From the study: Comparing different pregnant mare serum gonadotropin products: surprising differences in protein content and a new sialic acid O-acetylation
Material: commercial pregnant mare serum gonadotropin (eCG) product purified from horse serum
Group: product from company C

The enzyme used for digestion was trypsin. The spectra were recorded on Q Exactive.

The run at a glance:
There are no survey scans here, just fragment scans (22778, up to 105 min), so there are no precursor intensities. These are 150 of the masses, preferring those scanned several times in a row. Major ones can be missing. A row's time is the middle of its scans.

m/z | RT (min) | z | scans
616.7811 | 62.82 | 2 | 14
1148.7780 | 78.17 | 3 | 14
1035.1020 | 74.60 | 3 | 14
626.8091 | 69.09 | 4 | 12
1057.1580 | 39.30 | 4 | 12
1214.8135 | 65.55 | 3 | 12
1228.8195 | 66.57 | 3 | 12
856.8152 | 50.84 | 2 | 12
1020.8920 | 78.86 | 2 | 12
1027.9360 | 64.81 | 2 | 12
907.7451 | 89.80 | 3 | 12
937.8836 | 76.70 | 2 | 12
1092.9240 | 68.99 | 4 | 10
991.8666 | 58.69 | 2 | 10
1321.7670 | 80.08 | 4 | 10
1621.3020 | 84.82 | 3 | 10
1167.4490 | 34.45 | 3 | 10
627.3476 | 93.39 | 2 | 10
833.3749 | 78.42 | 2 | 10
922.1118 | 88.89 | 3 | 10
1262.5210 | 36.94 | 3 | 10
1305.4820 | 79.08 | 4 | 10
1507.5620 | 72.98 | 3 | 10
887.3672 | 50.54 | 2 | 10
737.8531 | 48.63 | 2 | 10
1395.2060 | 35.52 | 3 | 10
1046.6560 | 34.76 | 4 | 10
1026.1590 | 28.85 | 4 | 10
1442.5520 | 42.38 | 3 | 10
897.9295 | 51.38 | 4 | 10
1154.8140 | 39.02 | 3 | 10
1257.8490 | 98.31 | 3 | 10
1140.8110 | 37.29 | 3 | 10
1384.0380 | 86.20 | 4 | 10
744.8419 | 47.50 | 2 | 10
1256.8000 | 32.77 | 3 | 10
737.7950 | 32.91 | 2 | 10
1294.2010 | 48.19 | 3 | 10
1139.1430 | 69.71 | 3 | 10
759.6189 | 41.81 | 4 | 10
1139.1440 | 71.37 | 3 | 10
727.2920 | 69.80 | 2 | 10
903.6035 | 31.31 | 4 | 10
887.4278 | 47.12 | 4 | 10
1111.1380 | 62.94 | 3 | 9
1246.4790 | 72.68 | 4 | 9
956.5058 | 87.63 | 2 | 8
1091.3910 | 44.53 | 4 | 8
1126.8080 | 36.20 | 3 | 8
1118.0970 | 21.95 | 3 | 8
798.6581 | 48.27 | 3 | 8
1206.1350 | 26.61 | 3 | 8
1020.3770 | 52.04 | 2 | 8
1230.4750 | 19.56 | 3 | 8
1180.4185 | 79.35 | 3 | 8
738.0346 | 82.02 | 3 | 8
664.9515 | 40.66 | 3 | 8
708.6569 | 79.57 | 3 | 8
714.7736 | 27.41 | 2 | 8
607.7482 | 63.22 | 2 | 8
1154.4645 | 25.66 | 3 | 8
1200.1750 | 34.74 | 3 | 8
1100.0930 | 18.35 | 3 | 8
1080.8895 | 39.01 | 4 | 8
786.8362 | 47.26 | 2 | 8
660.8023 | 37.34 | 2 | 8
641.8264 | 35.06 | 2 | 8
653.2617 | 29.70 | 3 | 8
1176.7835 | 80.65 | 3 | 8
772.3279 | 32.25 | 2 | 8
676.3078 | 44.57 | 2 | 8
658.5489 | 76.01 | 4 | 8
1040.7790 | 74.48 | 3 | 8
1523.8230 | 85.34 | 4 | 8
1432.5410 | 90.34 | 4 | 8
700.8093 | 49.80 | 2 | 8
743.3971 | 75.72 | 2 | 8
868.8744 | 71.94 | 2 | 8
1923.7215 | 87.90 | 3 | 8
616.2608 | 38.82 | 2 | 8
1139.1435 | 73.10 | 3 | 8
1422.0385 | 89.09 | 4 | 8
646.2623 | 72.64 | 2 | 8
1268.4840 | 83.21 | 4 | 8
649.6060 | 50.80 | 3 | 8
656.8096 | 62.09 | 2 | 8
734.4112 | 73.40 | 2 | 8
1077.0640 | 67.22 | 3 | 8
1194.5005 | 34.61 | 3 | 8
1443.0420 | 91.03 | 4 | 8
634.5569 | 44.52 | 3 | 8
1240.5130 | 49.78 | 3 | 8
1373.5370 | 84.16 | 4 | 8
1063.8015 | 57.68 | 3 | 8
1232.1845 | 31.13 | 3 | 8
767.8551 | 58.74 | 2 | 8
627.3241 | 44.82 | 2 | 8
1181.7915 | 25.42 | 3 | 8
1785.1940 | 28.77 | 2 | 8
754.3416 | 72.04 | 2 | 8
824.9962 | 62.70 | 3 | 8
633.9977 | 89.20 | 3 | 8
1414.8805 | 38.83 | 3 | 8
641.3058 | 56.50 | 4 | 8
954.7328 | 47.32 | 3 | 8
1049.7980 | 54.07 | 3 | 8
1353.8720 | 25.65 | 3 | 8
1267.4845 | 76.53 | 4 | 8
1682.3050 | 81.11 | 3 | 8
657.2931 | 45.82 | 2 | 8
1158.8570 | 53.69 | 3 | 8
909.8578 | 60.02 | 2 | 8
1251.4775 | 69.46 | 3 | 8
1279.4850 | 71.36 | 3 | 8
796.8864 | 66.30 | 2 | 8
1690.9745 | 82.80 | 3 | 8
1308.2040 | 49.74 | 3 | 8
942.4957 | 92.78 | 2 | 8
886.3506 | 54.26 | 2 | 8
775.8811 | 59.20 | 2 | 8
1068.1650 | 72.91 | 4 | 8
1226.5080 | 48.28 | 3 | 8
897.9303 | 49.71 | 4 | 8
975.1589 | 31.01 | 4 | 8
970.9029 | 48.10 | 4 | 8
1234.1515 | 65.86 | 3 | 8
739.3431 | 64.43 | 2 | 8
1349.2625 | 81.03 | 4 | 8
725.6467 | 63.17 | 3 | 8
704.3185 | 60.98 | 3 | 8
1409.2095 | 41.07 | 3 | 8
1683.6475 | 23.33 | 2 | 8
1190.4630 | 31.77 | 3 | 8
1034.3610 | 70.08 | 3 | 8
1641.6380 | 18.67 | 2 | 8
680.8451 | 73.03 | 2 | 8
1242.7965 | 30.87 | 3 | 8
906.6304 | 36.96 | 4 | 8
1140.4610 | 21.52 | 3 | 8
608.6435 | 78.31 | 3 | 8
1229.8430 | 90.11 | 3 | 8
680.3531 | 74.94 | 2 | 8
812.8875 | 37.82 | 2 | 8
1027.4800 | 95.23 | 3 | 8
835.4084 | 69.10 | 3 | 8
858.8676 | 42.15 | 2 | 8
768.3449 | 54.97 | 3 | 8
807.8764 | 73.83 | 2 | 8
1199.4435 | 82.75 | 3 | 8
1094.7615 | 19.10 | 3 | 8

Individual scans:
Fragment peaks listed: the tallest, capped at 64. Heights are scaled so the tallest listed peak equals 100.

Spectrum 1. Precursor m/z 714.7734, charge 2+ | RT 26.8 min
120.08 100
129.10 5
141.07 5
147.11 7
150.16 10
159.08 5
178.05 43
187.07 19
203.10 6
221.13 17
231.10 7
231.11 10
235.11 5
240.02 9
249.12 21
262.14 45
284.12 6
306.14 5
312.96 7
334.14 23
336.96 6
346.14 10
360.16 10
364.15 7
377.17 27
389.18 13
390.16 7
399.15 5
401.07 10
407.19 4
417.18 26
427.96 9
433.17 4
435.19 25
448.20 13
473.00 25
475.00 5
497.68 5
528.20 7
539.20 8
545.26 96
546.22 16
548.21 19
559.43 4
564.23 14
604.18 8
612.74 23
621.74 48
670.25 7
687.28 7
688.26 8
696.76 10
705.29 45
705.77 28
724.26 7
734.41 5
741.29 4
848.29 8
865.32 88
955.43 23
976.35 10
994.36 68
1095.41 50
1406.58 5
Matches:
1) ADFTEC[Carbamidomethyl]C[Carbamidomethyl]PADDK	99%
From: Albumin (ALB, P35747)
Fragment ions: {"120.08": "imm. F", "129.10": "y1-18", "147.11": "y1", "159.08": "a2", "187.07": "b2", "203.10": "internal TE-28", "221.13": "internal FT-28", "231.10": "internal TE", "231.11": "internal FT-18", "249.12": "internal FT", "262.14": "y2", "284.12": "internal PAD", "306.14": "a3", "334.14": "b3", "346.14": "internal DFT-18", "364.15": "internal DFT", "377.17": "y3", "399.15": "internal PADD", "407.19": "a4", "417.18": "b4-18", "433.17": "y7^2", "435.19": "b4", "448.20": "y4", "497.68": "y8^2", "539.20": "y9-18^2", "545.26": "y5", "546.22": "b5-18", "548.21": "y9^2", "564.23": "b5", "612.74": "y10-18^2", "621.74": "y10^2", "670.25": "y11-18^2", "687.28": "y6-18", "688.26": "y6-17", "705.29": "y6", "705.77": "p-18^2", "724.26": "b6", "848.29": "y7-17", "865.32": "y7", "976.35": "y8-18", "994.36": "y8", "1095.41": "y9"}

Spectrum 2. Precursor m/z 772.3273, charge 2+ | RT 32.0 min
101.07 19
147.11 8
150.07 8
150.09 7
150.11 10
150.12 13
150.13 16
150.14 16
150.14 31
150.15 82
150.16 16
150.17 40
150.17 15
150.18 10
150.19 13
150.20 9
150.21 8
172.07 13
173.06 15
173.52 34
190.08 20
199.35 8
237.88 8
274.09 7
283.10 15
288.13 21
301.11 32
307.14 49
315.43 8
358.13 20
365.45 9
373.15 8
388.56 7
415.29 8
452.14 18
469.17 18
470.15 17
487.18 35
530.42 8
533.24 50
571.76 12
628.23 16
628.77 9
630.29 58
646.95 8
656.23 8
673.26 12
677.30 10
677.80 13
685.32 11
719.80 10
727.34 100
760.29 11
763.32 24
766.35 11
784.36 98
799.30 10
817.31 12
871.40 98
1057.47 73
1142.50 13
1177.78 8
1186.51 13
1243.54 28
Matches:
1) DGQGEWSGPPPEC[Carbamidomethyl]K	99%
From: Sushi domain-containing protein (A0A3Q2HSL5)
Fragment ions: {"101.07": "imm. Q", "147.11": "y1", "173.06": "b2", "283.10": "b3-18", "301.11": "b3", "307.14": "y2", "358.13": "b4", "373.15": "internal GEW", "469.17": "b5-18", "470.15": "b5-17", "487.18": "b5", "533.24": "y4", "630.29": "y5", "656.23": "b6-17", "673.26": "b6", "677.30": "y12-18^2", "677.80": "y12-18^2 M+1", "727.34": "y6", "760.29": "b7", "763.32": "p-18^2", "766.35": "y7-18", "784.36": "y7", "799.30": "b8-18", "817.31": "b8", "871.40": "y8", "1057.47": "y9", "1186.51": "y10", "1243.54": "y11"}

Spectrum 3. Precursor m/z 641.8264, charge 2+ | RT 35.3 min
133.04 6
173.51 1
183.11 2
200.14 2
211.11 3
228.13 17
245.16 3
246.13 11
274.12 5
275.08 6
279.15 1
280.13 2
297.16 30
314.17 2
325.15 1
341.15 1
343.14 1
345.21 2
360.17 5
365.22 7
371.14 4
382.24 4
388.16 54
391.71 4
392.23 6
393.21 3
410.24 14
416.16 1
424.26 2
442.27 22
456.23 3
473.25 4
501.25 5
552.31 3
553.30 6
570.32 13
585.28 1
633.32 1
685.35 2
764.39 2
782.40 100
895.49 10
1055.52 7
Matches:
1) INC[Carbamidomethyl]IPDQPPTK	99%
From: Maltase-glucoamylase (MGAM, A0A3Q2LDB5)
Fragment ions: {"133.04": "imm. C(cam)", "200.14": "a2", "211.11": "b2-17", "228.13": "b2", "246.13": "internal C[Carbamidomethyl]I-28", "274.12": "internal C[Carbamidomethyl]I", "275.08": "internal NC[Carbamidomethyl]", "341.15": "internal PDQ", "345.21": "y3", "360.17": "a3", "371.14": "b3-17", "388.16": "b3", "391.71": "y7^2", "424.26": "y4-18", "442.27": "y4", "473.25": "a4", "501.25": "b4", "552.31": "y5-18", "553.30": "y5-17", "570.32": "y5", "585.28": "y10^2", "633.32": "p-17^2", "685.35": "y6", "764.39": "y7-18", "782.40": "y7", "895.49": "y8", "1055.52": "y9"}

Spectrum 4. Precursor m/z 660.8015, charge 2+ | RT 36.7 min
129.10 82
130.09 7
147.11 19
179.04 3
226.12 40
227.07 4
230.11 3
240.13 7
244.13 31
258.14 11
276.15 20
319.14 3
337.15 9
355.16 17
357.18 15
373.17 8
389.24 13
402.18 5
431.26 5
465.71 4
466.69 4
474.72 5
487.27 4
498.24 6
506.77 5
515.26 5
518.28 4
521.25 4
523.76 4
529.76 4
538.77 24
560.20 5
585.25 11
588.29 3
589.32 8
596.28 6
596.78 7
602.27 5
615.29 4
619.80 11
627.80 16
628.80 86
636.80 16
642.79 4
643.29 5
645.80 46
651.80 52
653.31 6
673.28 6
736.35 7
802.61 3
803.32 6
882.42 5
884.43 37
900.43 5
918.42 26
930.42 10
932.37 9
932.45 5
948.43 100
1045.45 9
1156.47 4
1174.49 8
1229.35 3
Matches:
1) [Acetyl]-SDKPDM[Oxidation]AEIEK	99%
From: Thymosin beta-4 (TMSB4, P62327)
Fragment ions: {"129.10": "y1-18", "130.09": "y1-17", "147.11": "y1", "227.07": "b2-18", "244.13": "internal DK", "258.14": "y2-18", "276.15": "y2", "355.16": "b3-18", "373.17": "b3", "389.24": "y3", "465.71": "y8-18^2", "466.69": "b8^2", "474.72": "y8^2", "506.77": "y9-64^2", "518.28": "y4", "529.76": "y9-18^2", "538.77": "y9^2", "560.20": "internal PDM[Oxidation]AE", "585.25": "b5", "589.32": "y5", "596.28": "y10^2", "596.78": "y10^2 M+1", "628.80": "p-64^2", "651.80": "p-18^2", "673.28": "internal PDM[Oxidation]AEI", "736.35": "y6", "803.32": "b7", "884.43": "y8-64", "930.42": "y8-18", "932.37": "b8", "948.43": "y8", "1045.45": "b9", "1156.47": "b10-18", "1174.49": "b10"}

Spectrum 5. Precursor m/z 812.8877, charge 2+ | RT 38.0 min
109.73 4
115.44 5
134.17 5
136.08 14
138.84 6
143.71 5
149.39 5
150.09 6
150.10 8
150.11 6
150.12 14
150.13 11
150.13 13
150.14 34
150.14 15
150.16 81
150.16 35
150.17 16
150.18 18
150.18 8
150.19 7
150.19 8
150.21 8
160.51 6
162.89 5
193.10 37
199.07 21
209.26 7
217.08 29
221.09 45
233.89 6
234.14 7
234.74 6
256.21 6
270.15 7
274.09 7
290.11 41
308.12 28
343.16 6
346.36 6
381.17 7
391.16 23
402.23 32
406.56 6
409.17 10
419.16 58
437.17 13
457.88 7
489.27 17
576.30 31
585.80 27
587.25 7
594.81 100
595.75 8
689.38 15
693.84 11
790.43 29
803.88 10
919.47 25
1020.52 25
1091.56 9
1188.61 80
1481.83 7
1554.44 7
Matches:
1) GYSEPATETLSSPASK	99%
From: Protein HEG homolog 1 (HEG1, A0A9L0S3K4)
Fragment ions: {"136.08": "imm. Y", "193.10": "a2", "199.07": "internal SE-18", "217.08": "internal SE", "221.09": "b2", "234.14": "y2", "270.15": "internal PAT", "290.11": "b3-18", "308.12": "b3", "343.16": "internal SSPA", "402.23": "y4", "409.17": "a4", "419.16": "b4-18", "437.17": "b4", "489.27": "y5", "576.30": "y6", "585.80": "y12-18^2", "587.25": "b6-18", "594.81": "y12^2", "689.38": "y7", "693.84": "y14-18^2", "790.43": "y8", "803.88": "p-18^2", "919.47": "y9", "1020.52": "y10", "1091.56": "y11", "1188.61": "y12"}

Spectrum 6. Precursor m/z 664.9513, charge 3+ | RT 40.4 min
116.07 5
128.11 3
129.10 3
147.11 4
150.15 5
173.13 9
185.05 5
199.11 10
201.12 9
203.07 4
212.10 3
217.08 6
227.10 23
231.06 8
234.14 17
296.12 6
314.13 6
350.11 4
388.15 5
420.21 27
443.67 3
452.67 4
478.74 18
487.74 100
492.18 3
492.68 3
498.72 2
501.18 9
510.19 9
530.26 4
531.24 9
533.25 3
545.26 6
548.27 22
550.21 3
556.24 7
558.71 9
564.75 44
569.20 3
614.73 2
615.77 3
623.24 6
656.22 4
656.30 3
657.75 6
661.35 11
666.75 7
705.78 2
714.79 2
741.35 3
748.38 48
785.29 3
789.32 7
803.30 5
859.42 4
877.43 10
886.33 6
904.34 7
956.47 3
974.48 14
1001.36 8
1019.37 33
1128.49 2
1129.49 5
Matches:
1) DDSNHSFTDPESLQGESK	99%
From: Serpin family G member 1 (SERPING1, F7CZW9)
Fragment ions: {"129.10": "y1-18", "147.11": "y1", "173.13": "internal SL-28", "199.11": "internal PE-28", "201.12": "internal SL", "203.07": "a2", "217.08": "internal TD", "227.10": "internal PE", "231.06": "b2", "234.14": "y2", "296.12": "internal TDP-18", "314.13": "internal TDP", "420.21": "y4", "443.67": "b8-18^2", "452.67": "b8^2", "478.74": "y9-18^2", "487.74": "y9^2", "501.18": "b9-18^2", "510.19": "b9^2", "530.26": "y5-18", "531.24": "y5-17", "545.26": "y10^2", "548.27": "y5", "558.71": "b10^2", "569.20": "b5", "623.24": "b11^2", "656.22": "b6", "657.75": "b12-18^2", "661.35": "y6", "666.75": "b12^2", "748.38": "y7", "785.29": "b7-18", "803.30": "b7", "859.42": "y8-18", "877.43": "y8", "886.33": "b8-18", "904.34": "b8", "956.47": "y9-18", "974.48": "y9", "1001.36": "b9-18", "1019.37": "b9"}

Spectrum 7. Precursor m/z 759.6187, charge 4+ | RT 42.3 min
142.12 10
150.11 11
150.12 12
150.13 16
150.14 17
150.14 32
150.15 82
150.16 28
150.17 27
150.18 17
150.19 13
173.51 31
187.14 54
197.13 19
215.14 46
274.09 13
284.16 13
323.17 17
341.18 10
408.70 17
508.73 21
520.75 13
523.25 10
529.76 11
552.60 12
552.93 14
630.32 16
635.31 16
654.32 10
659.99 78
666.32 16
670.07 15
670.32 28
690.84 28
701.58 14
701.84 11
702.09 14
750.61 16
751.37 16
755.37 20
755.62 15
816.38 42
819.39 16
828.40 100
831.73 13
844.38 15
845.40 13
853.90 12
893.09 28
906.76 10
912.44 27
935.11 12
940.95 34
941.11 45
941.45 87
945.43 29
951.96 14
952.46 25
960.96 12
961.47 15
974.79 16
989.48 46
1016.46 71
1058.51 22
Matches:
1) LTSGPSSGNKEPPQPDLNTVAEGETSHASK	90%
From: Trans-golgi network protein 2 (TGOLN2, A0A3Q2KP35)
Fragment ions: {"187.14": "a2", "197.13": "b2-18", "215.14": "b2", "284.16": "b3-18", "323.17": "internal PPQ", "341.18": "b4-18", "408.70": "y8^2", "508.73": "y10^2", "520.75": "b11-18^2", "529.76": "b11^2", "552.60": "y16^3", "552.93": "y16^3 M+1", "659.99": "y19^3", "690.84": "b14^2", "755.37": "p-17^4", "755.62": "p-17^4 M+1", "816.38": "y8", "819.39": "y16-18^2", "828.40": "y16^2", "831.73": "y24^3", "893.09": "y26^3", "912.44": "b10-17", "940.95": "y18^2", "941.11": "y28^3", "941.45": "y28^3 M+1", "945.43": "y9", "951.96": "b19-18^2", "952.46": "b19-17^2", "960.96": "b19^2", "961.47": "b19^2 M+1", "974.79": "y29^3", "989.48": "y19^2", "1016.46": "y10", "1058.51": "b11"}

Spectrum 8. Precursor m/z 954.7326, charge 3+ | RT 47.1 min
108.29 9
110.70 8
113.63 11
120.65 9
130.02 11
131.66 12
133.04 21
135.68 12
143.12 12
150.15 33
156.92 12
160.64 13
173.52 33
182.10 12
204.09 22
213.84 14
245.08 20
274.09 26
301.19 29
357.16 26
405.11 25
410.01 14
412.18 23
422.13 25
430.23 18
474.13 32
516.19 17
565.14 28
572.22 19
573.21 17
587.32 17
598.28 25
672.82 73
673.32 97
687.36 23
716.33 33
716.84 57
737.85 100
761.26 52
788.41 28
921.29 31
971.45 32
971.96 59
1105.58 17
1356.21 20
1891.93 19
Matches:
1) DEC[Carbamidomethyl]C[Carbamidomethyl]PVC[Carbamidomethyl]PEGQVSPTDDQTTGVEGPK	90%
From: Collagen type I alpha 1 chain (COL1A1, A0A9L0RB71)
Fragment ions: {"133.04": "imm. C(cam)", "245.08": "b2", "301.19": "y3", "357.16": "internal C[Carbamidomethyl]PV", "405.11": "b3", "412.18": "internal PEGQ", "430.23": "y4", "565.14": "b4", "598.28": "internal PEGQVS", "672.82": "y13^2", "673.32": "y13^2 M+1", "687.36": "y7", "716.33": "y14^2", "716.84": "y14^2 M+1", "761.26": "b6", "788.41": "y8", "921.29": "b7", "971.45": "y19^2", "971.96": "y19^2 M+1"}

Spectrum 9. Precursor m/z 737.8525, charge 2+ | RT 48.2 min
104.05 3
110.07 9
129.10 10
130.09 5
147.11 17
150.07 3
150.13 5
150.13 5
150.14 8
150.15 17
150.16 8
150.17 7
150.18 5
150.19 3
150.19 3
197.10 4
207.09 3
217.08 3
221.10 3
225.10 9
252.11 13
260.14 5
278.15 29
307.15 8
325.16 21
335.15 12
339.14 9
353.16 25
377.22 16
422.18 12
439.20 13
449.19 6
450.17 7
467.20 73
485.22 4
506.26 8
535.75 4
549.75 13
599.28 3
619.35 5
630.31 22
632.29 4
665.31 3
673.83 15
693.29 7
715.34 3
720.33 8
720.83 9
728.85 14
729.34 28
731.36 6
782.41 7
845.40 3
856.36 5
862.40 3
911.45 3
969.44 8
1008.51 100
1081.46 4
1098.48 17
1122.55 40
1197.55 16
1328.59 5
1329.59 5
Matches:
1) GASHNPEYLEVMK	99%
From: Lipocalin/cytosolic fatty-acid binding domain-containing protein (LOC100050100, A0A9L0RPN5)
Fragment ions: {"104.05": "imm. M", "110.07": "imm. H", "129.10": "y1-18", "130.09": "y1-17", "147.11": "y1", "197.10": "internal SH-28", "207.09": "internal SH-18", "225.10": "internal SH", "252.11": "internal HN", "260.14": "y2-18", "278.15": "y2", "325.16": "a4", "335.15": "b4-18", "339.14": "internal SHN", "353.16": "b4", "377.22": "y3", "439.20": "a5", "449.19": "b5-18", "450.17": "b5-17", "467.20": "b5", "485.22": "b9^2", "506.26": "y4", "549.75": "b10^2", "599.28": "b11^2", "619.35": "y5", "630.31": "y10^2", "632.29": "internal PEYLE", "665.31": "y11-17^2", "673.83": "y11^2", "693.29": "b7", "728.85": "p-18^2", "729.34": "p-17^2", "731.36": "internal PEYLEV", "782.41": "y6", "856.36": "b8", "911.45": "y7", "969.44": "b9", "1008.51": "y8", "1081.46": "b10-17", "1098.48": "b10", "1122.55": "y9", "1197.55": "b11", "1328.59": "b12", "1329.59": "b12 M+1"}

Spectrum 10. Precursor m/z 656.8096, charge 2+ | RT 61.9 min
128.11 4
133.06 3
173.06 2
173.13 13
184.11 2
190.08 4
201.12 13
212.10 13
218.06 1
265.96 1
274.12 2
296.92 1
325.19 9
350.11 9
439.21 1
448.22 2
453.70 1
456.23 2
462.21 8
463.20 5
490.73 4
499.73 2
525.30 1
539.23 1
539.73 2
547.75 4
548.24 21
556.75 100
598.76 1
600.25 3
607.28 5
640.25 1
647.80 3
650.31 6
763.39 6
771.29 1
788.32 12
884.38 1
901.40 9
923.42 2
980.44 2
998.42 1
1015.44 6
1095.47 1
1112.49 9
Matches:
1) VTPNLMGHLC[Carbamidomethyl]GN	99%
From: Extracellular matrix protein 1 (ECM1, F6QYS3)
Fragment ions: {"133.06": "y1", "173.06": "y2-17", "173.13": "a2", "184.11": "internal PN-28", "190.08": "y2", "201.12": "b2", "212.10": "internal PN", "218.06": "internal C[Carbamidomethyl]G", "274.12": "internal LC[Carbamidomethyl]", "325.19": "internal PNL", "350.11": "y3", "439.21": "internal LMGH", "456.23": "internal PNLM", "463.20": "y4", "525.30": "b5", "548.24": "y10-17^2", "556.75": "y10^2", "598.76": "y11-17^2", "600.25": "y5", "607.28": "y11^2", "640.25": "y6-17", "647.80": "p-18^2", "650.31": "internal PNLMGH", "771.29": "y7-17", "788.32": "y7", "884.38": "y8-17", "901.40": "y8", "998.42": "y9-17", "1015.44": "y9", "1095.47": "y10-17", "1112.49": "y10"}

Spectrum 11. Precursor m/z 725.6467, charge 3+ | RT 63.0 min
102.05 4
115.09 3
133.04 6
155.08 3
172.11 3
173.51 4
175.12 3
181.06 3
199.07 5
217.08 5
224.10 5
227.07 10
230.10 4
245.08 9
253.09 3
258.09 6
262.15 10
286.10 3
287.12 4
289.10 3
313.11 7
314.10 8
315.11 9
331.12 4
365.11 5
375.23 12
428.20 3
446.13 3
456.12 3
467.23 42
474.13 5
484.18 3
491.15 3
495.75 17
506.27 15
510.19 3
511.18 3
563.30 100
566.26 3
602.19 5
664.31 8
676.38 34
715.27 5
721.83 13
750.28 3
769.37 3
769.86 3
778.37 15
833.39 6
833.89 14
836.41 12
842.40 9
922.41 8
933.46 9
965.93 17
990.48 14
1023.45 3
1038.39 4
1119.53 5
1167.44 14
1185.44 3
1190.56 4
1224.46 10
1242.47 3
Matches:
1) EDSC[Carbamidomethyl]QLDHAEGPC[Carbamidomethyl]LGMISR	99%
From: Protein AMBP (AMBP, A0A5F5PEG5)
Fragment ions: {"102.05": "a1", "133.04": "imm. C(cam)", "155.08": "internal GP", "175.12": "y1", "217.08": "a2", "227.07": "b2-18", "230.10": "internal PC[Carbamidomethyl]-28", "245.08": "b2", "253.09": "internal DH", "258.09": "internal PC[Carbamidomethyl]", "262.15": "y2", "289.10": "internal C[Carbamidomethyl]Q", "314.10": "b3-18", "315.11": "internal GPC[Carbamidomethyl]", "375.23": "y3", "428.20": "internal GPC[Carbamidomethyl]L", "467.23": "y8^2", "474.13": "b4-18", "484.18": "b8-18^2", "491.15": "internal DSC[Carbamidomethyl]Q", "495.75": "y9^2", "506.27": "y4", "563.30": "y5", "602.19": "b5-18", "664.31": "y12^2", "676.38": "y6", "715.27": "b6-18", "721.83": "y13^2", "750.28": "b13^2", "769.37": "y14-18^2", "769.86": "y14-17^2", "778.37": "y14^2", "833.39": "y15-18^2", "833.89": "y15-17^2", "836.41": "y7", "842.40": "y15^2", "922.41": "y16^2", "933.46": "y8", "965.93": "y17^2", "990.48": "y9", "1023.45": "y18^2", "1038.39": "b9-18", "1119.53": "y10", "1167.44": "b10-18", "1185.44": "b10", "1190.56": "y11", "1224.46": "b11-18", "1242.47": "b11"}

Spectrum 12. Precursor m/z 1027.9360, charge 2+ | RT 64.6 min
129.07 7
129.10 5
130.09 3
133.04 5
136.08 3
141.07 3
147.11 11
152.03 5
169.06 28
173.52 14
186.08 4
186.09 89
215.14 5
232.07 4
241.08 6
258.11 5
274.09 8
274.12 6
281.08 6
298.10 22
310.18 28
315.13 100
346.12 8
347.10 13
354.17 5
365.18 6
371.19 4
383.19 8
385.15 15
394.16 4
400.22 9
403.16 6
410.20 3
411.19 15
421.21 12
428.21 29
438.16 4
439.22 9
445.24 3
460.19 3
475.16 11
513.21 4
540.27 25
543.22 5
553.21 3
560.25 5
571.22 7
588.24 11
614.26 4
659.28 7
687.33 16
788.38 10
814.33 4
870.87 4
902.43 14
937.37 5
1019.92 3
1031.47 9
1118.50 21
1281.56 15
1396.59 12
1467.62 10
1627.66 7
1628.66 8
Matches:
1) GQELC[Carbamidomethyl]ADYSENTFTEYK	99%
From: Vitamin D-binding protein (GC, F6T0P6)
Fragment ions: {"129.10": "y1-18", "130.09": "y1-17", "133.04": "imm. C(cam)", "136.08": "imm. Y", "147.11": "y1", "169.06": "b2-17", "186.09": "b2", "232.07": "internal C[Carbamidomethyl]A", "258.11": "internal QE", "274.12": "internal LC[Carbamidomethyl]", "298.10": "b3-17", "310.18": "y2", "315.13": "b3", "347.10": "internal C[Carbamidomethyl]AD", "371.19": "internal QEL", "385.15": "internal ELC[Carbamidomethyl]-18", "394.16": "internal TEY", "400.22": "a4", "403.16": "internal ELC[Carbamidomethyl]", "410.20": "b4-18", "411.19": "b4-17", "421.21": "y3-18", "428.21": "b4", "439.22": "y3", "460.19": "internal LC[Carbamidomethyl]AD", "540.27": "y4", "560.25": "a5", "571.22": "b5-17", "588.24": "b5", "659.28": "b6", "687.33": "y5", "788.38": "y6", "814.33": "y13^2", "870.87": "y14^2", "902.43": "y7", "937.37": "b8", "1031.47": "y8", "1118.50": "y9", "1281.56": "y10", "1396.59": "y11", "1467.62": "y12", "1627.66": "y13", "1628.66": "y13 M+1"}

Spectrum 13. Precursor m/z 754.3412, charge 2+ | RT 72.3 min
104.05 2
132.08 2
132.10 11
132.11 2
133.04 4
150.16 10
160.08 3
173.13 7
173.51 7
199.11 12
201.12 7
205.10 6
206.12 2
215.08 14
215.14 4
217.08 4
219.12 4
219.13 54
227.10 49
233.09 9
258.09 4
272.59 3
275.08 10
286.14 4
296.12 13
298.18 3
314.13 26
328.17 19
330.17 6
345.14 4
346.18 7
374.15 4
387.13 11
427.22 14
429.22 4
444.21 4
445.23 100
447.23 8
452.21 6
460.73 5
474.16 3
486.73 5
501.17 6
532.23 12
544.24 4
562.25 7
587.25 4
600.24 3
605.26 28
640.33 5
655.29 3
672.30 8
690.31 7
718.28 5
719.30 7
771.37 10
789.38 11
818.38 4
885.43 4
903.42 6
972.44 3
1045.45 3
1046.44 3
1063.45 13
Matches:
1) MTITDQVNC[Carbamidomethyl]PESL	99%
From: Apolipoprotein D (APOD, A0A9L0SZP4)
Fragment ions: {"104.05": "imm. M", "132.10": "y1", "133.04": "imm. C(cam)", "199.11": "internal PE-28", "201.12": "y2-18", "205.10": "a2", "215.08": "b2-18", "215.14": "internal TI", "217.08": "internal TD", "219.13": "y2", "227.10": "internal PE", "233.09": "b2", "258.09": "internal C[Carbamidomethyl]P", "275.08": "internal NC[Carbamidomethyl]", "296.12": "internal PES-18", "314.13": "internal PES", "328.17": "b3-18", "330.17": "y3-18", "345.14": "internal TDQ", "346.18": "b3", "374.15": "internal VNC[Carbamidomethyl]", "387.13": "internal C[Carbamidomethyl]PE", "427.22": "y4-18", "429.22": "b4-18", "444.21": "internal TDQV", "445.23": "y4", "447.23": "b4", "474.16": "internal C[Carbamidomethyl]PES", "501.17": "internal NC[Carbamidomethyl]PE", "544.24": "b5-18", "562.25": "b5", "587.25": "y5-18", "605.26": "y5", "672.30": "b6-18", "690.31": "b6", "719.30": "y6", "771.37": "b7-18", "789.38": "b7", "818.38": "y7", "903.42": "b8", "1045.45": "b9-18", "1063.45": "b9"}

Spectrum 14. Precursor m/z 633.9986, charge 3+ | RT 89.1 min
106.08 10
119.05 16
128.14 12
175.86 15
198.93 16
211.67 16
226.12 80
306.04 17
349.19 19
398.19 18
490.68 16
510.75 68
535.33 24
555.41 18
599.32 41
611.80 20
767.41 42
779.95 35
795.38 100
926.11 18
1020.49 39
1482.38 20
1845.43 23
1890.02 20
Matches:
1) VM[Oxidation]PAALPAIPQPVC[Carbamidomethyl]TYR	90%
From: Lutropin/choriogonadotropin subunit beta (LHB, P08751)
Fragment ions: {"226.12": "internal PQ", "398.19": "y6^2", "510.75": "y8^2", "535.33": "b6-64", "599.32": "b6", "767.41": "b8", "795.38": "y6", "1020.49": "y8"}

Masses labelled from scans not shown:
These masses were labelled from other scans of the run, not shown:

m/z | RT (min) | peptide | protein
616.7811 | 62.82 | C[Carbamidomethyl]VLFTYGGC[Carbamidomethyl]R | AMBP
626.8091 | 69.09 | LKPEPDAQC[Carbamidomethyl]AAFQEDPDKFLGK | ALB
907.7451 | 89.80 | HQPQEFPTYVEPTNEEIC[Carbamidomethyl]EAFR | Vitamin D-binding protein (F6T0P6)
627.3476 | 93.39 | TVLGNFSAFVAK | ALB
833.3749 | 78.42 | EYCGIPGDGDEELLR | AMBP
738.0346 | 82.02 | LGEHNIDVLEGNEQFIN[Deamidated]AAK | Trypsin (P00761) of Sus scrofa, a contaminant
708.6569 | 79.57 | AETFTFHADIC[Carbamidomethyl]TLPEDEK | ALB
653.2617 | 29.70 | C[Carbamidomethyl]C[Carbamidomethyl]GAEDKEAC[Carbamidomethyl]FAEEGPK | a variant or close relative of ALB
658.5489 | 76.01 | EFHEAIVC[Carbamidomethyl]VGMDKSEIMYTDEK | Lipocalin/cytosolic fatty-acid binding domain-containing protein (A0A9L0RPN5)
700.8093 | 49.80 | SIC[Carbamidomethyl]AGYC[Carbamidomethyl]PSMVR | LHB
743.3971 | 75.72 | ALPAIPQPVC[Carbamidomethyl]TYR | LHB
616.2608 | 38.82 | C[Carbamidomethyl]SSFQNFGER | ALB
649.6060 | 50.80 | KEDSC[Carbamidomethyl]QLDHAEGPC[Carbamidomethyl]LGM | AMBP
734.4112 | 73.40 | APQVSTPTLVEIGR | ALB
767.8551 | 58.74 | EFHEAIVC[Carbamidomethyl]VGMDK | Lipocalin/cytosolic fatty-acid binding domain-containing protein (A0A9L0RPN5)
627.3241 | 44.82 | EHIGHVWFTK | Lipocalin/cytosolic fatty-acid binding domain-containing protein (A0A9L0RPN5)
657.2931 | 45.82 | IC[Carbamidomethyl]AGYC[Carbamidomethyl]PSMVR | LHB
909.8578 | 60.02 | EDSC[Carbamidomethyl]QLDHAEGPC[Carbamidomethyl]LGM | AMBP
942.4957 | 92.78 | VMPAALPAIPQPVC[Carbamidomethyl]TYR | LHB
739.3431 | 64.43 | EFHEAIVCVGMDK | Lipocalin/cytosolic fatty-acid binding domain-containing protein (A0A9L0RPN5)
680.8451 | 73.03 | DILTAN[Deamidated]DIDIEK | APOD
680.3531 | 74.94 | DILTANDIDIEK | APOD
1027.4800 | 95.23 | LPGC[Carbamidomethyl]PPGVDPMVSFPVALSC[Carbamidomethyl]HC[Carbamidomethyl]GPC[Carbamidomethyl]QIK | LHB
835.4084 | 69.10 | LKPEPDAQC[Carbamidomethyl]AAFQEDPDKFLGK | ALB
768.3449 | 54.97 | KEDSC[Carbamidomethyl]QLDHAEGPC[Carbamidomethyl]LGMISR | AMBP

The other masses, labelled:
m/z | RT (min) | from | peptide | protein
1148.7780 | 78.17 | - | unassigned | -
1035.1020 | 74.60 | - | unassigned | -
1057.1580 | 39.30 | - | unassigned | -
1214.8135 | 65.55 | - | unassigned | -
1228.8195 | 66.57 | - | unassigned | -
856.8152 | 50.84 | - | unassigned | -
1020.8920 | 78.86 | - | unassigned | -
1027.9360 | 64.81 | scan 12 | GQELC[Carbamidomethyl]ADYSENTFTEYK | Vitamin D-binding protein (F6T0P6)
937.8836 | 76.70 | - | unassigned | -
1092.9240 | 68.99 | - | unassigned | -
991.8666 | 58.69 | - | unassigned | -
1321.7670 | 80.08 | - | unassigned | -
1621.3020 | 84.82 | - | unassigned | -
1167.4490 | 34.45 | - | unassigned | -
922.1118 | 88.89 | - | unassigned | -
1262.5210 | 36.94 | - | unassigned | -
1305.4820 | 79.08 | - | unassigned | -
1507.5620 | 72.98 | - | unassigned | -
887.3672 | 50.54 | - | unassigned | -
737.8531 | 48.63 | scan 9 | GASHNPEYLEVMK | Lipocalin/cytosolic fatty-acid binding domain-containing protein (A0A9L0RPN5)
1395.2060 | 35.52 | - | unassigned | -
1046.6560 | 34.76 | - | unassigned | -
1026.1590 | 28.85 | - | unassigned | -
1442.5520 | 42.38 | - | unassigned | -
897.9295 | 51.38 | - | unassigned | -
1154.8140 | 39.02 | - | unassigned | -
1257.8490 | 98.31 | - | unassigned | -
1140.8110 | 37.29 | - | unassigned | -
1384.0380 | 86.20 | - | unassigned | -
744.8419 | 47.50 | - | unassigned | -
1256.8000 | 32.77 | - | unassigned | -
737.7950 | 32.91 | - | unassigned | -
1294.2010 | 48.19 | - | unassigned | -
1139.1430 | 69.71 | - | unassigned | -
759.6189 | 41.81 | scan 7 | LTSGPSSGNKEPPQPDLNTVAEGETSHASK | TGOLN2
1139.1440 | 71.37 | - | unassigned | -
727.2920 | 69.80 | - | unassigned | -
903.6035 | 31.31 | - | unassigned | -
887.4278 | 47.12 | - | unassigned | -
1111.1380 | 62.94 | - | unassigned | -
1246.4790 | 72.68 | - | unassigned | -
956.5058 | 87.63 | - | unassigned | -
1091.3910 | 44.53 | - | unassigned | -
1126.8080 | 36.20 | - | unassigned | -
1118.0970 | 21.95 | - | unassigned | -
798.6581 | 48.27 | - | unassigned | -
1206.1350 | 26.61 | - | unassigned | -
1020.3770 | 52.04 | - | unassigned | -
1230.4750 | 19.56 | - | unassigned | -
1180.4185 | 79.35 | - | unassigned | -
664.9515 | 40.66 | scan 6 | DDSNHSFTDPESLQGESK | SERPING1
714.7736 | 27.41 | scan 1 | ADFTEC[Carbamidomethyl]C[Carbamidomethyl]PADDK | ALB
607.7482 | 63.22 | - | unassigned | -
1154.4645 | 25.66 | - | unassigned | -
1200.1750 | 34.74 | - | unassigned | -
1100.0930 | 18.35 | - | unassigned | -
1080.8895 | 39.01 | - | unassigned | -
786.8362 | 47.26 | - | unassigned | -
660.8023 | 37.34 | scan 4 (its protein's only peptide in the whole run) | [Acetyl]-SDKPDM[Oxidation]AEIEK | TMSB4 (rests on one peptide)
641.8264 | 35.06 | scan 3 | INC[Carbamidomethyl]IPDQPPTK | MGAM
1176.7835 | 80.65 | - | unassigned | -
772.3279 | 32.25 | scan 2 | DGQGEWSGPPPEC[Carbamidomethyl]K | Sushi domain-containing protein (A0A3Q2HSL5)
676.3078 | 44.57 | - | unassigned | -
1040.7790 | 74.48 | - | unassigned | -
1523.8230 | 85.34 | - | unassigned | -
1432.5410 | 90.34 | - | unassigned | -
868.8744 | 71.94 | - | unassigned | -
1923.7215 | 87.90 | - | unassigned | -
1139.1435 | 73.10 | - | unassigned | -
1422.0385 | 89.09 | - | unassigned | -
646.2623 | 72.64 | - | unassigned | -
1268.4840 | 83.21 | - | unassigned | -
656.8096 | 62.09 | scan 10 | VTPNLMGHLC[Carbamidomethyl]GN | ECM1
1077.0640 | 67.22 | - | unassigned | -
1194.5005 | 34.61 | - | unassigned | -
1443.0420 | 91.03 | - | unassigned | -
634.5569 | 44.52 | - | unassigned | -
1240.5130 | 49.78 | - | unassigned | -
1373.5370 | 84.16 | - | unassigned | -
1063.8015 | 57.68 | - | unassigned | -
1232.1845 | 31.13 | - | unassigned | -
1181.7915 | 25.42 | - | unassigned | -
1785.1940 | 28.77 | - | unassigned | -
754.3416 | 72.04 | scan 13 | MTITDQVNC[Carbamidomethyl]PESL | APOD
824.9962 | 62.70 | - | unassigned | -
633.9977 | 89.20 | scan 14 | VM[Oxidation]PAALPAIPQPVC[Carbamidomethyl]TYR | LHB
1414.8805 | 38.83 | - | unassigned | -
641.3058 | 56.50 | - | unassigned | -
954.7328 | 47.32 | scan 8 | DEC[Carbamidomethyl]C[Carbamidomethyl]PVC[Carbamidomethyl]PEGQVSPTDDQTTGVEGPK | COL1A1
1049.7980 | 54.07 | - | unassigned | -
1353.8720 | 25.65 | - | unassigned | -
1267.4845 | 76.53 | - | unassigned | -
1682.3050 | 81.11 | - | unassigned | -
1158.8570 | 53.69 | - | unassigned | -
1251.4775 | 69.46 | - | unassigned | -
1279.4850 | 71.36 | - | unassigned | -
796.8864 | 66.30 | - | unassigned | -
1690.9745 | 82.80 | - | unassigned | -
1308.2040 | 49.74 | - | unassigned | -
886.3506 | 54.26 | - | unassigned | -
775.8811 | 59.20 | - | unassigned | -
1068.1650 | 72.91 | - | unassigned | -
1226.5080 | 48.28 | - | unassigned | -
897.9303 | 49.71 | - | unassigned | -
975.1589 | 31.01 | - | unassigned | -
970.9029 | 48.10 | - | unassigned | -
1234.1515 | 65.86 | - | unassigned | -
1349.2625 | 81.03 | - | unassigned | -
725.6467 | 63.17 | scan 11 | EDSC[Carbamidomethyl]QLDHAEGPC[Carbamidomethyl]LGMISR | AMBP
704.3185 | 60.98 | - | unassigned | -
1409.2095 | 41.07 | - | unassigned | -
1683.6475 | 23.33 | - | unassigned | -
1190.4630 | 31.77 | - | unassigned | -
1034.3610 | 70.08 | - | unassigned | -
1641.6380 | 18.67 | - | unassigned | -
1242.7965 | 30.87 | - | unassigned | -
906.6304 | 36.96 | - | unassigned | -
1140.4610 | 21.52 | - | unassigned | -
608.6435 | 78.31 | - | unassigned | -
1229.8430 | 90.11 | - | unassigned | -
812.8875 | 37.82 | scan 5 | GYSEPATETLSSPASK | HEG1
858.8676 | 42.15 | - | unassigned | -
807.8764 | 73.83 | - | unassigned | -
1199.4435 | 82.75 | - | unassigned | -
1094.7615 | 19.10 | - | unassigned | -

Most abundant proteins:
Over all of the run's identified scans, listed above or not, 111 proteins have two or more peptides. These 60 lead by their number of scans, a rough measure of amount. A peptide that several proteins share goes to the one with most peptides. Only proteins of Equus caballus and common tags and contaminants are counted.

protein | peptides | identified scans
Albumin (ALB, P35747) | 63 | 144
Lutropin/choriogonadotropin subunit beta (LHB, P08751) | 33 | 133
Extracellular matrix protein 1 (ECM1, F6QYS3) | 32 | 123
Lipocalin/cytosolic fatty-acid binding domain-containing protein (LOC100050100, A0A9L0RPN5) | 33 | 122
Protein AMBP (AMBP, A0A5F5PEG5) | 28 | 102
Vitamin D-binding protein (GC, F6T0P6) | 38 | 70
Transthyretin (TTR, F6UL68) | 27 | 52
Apolipoprotein D (APOD, A0A9L0SZP4) | 9 | 45
Serpin family G member 1 (SERPING1, F7CZW9) | 20 | 44
Glycoprotein hormones alpha chain (CGA, P01220) | 9 | 41
Trans-golgi network protein 2 (TGOLN2, A0A3Q2KP35) | 15 | 37
Trypsin (P00761, Sus scrofa), a common contaminant | 12 | 33
Fibrinogen alpha chain (FGA, A0A3Q2HTG2) | 17 | 27
Golgi membrane protein 1 (GOLM1, A0A9L0R3F3) | 15 | 25
Prosaposin (PSAP, F6YQM5) | 17 | 23
Immunoglobulin heavy constant mu (IGHM, H9GZQ9) | 13 | 22
Beta-2-glycoprotein 1 (APOH, F6Z041) | 10 | 21
Sushi domain-containing protein (A0A3Q2HSL5) | 10 | 20
Immmunoglobulin lambda light chain variable region (IGL, A0A0A1E458) | 15 | 17
Apolipoprotein A-I (APOA1, A0A9L0RR06) | 12 | 17
Antithrombin-III (SERPINC1, A0A9L0S3J2) | 11 | 16
Brain abundant membrane attached signal protein 1 (BASP1, A0A5F5PF14) | 11 | 16
C3/C5 convertase (C2, A0A3Q2HC43) | 7 | 16
Progranulin (GRN, F7AB03) | 11 | 13
Serpin family A member 1 (SERPINA1, F7CYP1) | 10 | 13
Protein HEG homolog 1 (HEG1, A0A9L0S3K4) | 7 | 12
Hemoglobin subunit beta (HBB, P02062) | 6 | 11
MANSC domain containing 1 (MANSC1, A0A5F5Q0C3) | 6 | 11
Insulin-like growth factor-binding protein 3 (IGFBP3, A0A9L0RH73) | 6 | 11
Clusterin (CLU, Q29482) | 5 | 11
Keratin 34 (KRT34, A0A9L0SUN4) | 5 | 11
Fibrillin-1 (FBN1, F7CKI7) | 10 | 10
TNF receptor superfamily member 1B (TNFRSF1B, F6PQ32) | 6 | 10
Apolipoprotein C-III (APOC3, P0DN28) | 4 | 10
Keratin, type II cytoskeletal 1 (KRT1, P04264, Homo sapiens), a common contaminant | 9 | 9
Ceruloplasmin (CP, F6PQ46) | 8 | 9
Maltase-glucoamylase (MGAM, A0A3Q2LDB5) | 6 | 9
Collagen type I alpha 1 chain (COL1A1, A0A9L0RB71) | 6 | 9
Neurogenic locus notch homolog protein 2 (NOTCH2, A0A9L0RJG7) | 7 | 7
Sushi domain-containing protein (LOC100057298, A0A3Q2I2C0) | 7 | 7
Complement component C7 (C7, A0A9L0TLN0) | 5 | 7
Membrane cofactor protein (A0A3Q2HHC7) | 5 | 7
lysozyme (LYZ, F7CU94) | 5 | 7
Keratin, type I cytoskeletal 9 (KRT9, P35527, Homo sapiens), a common contaminant | 6 | 6
Solute carrier family 38 member 10 (SLC38A10, F7AGT7) | 6 | 6
Reversion-inducing cysteine-rich protein with Kazal motifs (RECK, A0A9L0R1M0) | 5 | 6
Serpin family F member 2 (SERPINF2, A0A9L0TER8) | 5 | 6
Superoxide dismutase [Cu-Zn] (SOD1, P00443) | 4 | 6
Tissue factor pathway inhibitor (TFPI, A0A9L0THJ7) | 4 | 6
Multifunctional fusion protein (LOC100630489, F6RMK1) | 3 | 6
Neurogenic locus notch homolog protein 3 (NOTCH3, A0A9L0TNV8) | 5 | 5
Cysteine-rich secretory protein 3 (CRISP3, O19010) | 4 | 5
Tumor necrosis factor receptor superfamily member 21 (TNFRSF21, F7AZ81) | 4 | 5
Serine/threonine-protein kinase receptor (TGFBR2, A0A3Q2HKT1) | 4 | 5
ABI family member 3 binding protein (ABI3BP, A0A3Q2HMS9) | 4 | 5
Multimerin-1 (MMRN1, F7A1S2) | 3 | 5
Uncharacterized protein (A0A9L0SX36) | 3 | 5
Myristoylated alanine-rich C-kinase substrate (MARCKS, A0A3Q2I5K2) | 3 | 5
Ribonuclease 4 (RNASE4, W0UVF5) | 3 | 5
Apolipoprotein A-II (APOA2, P83704) | 2 | 5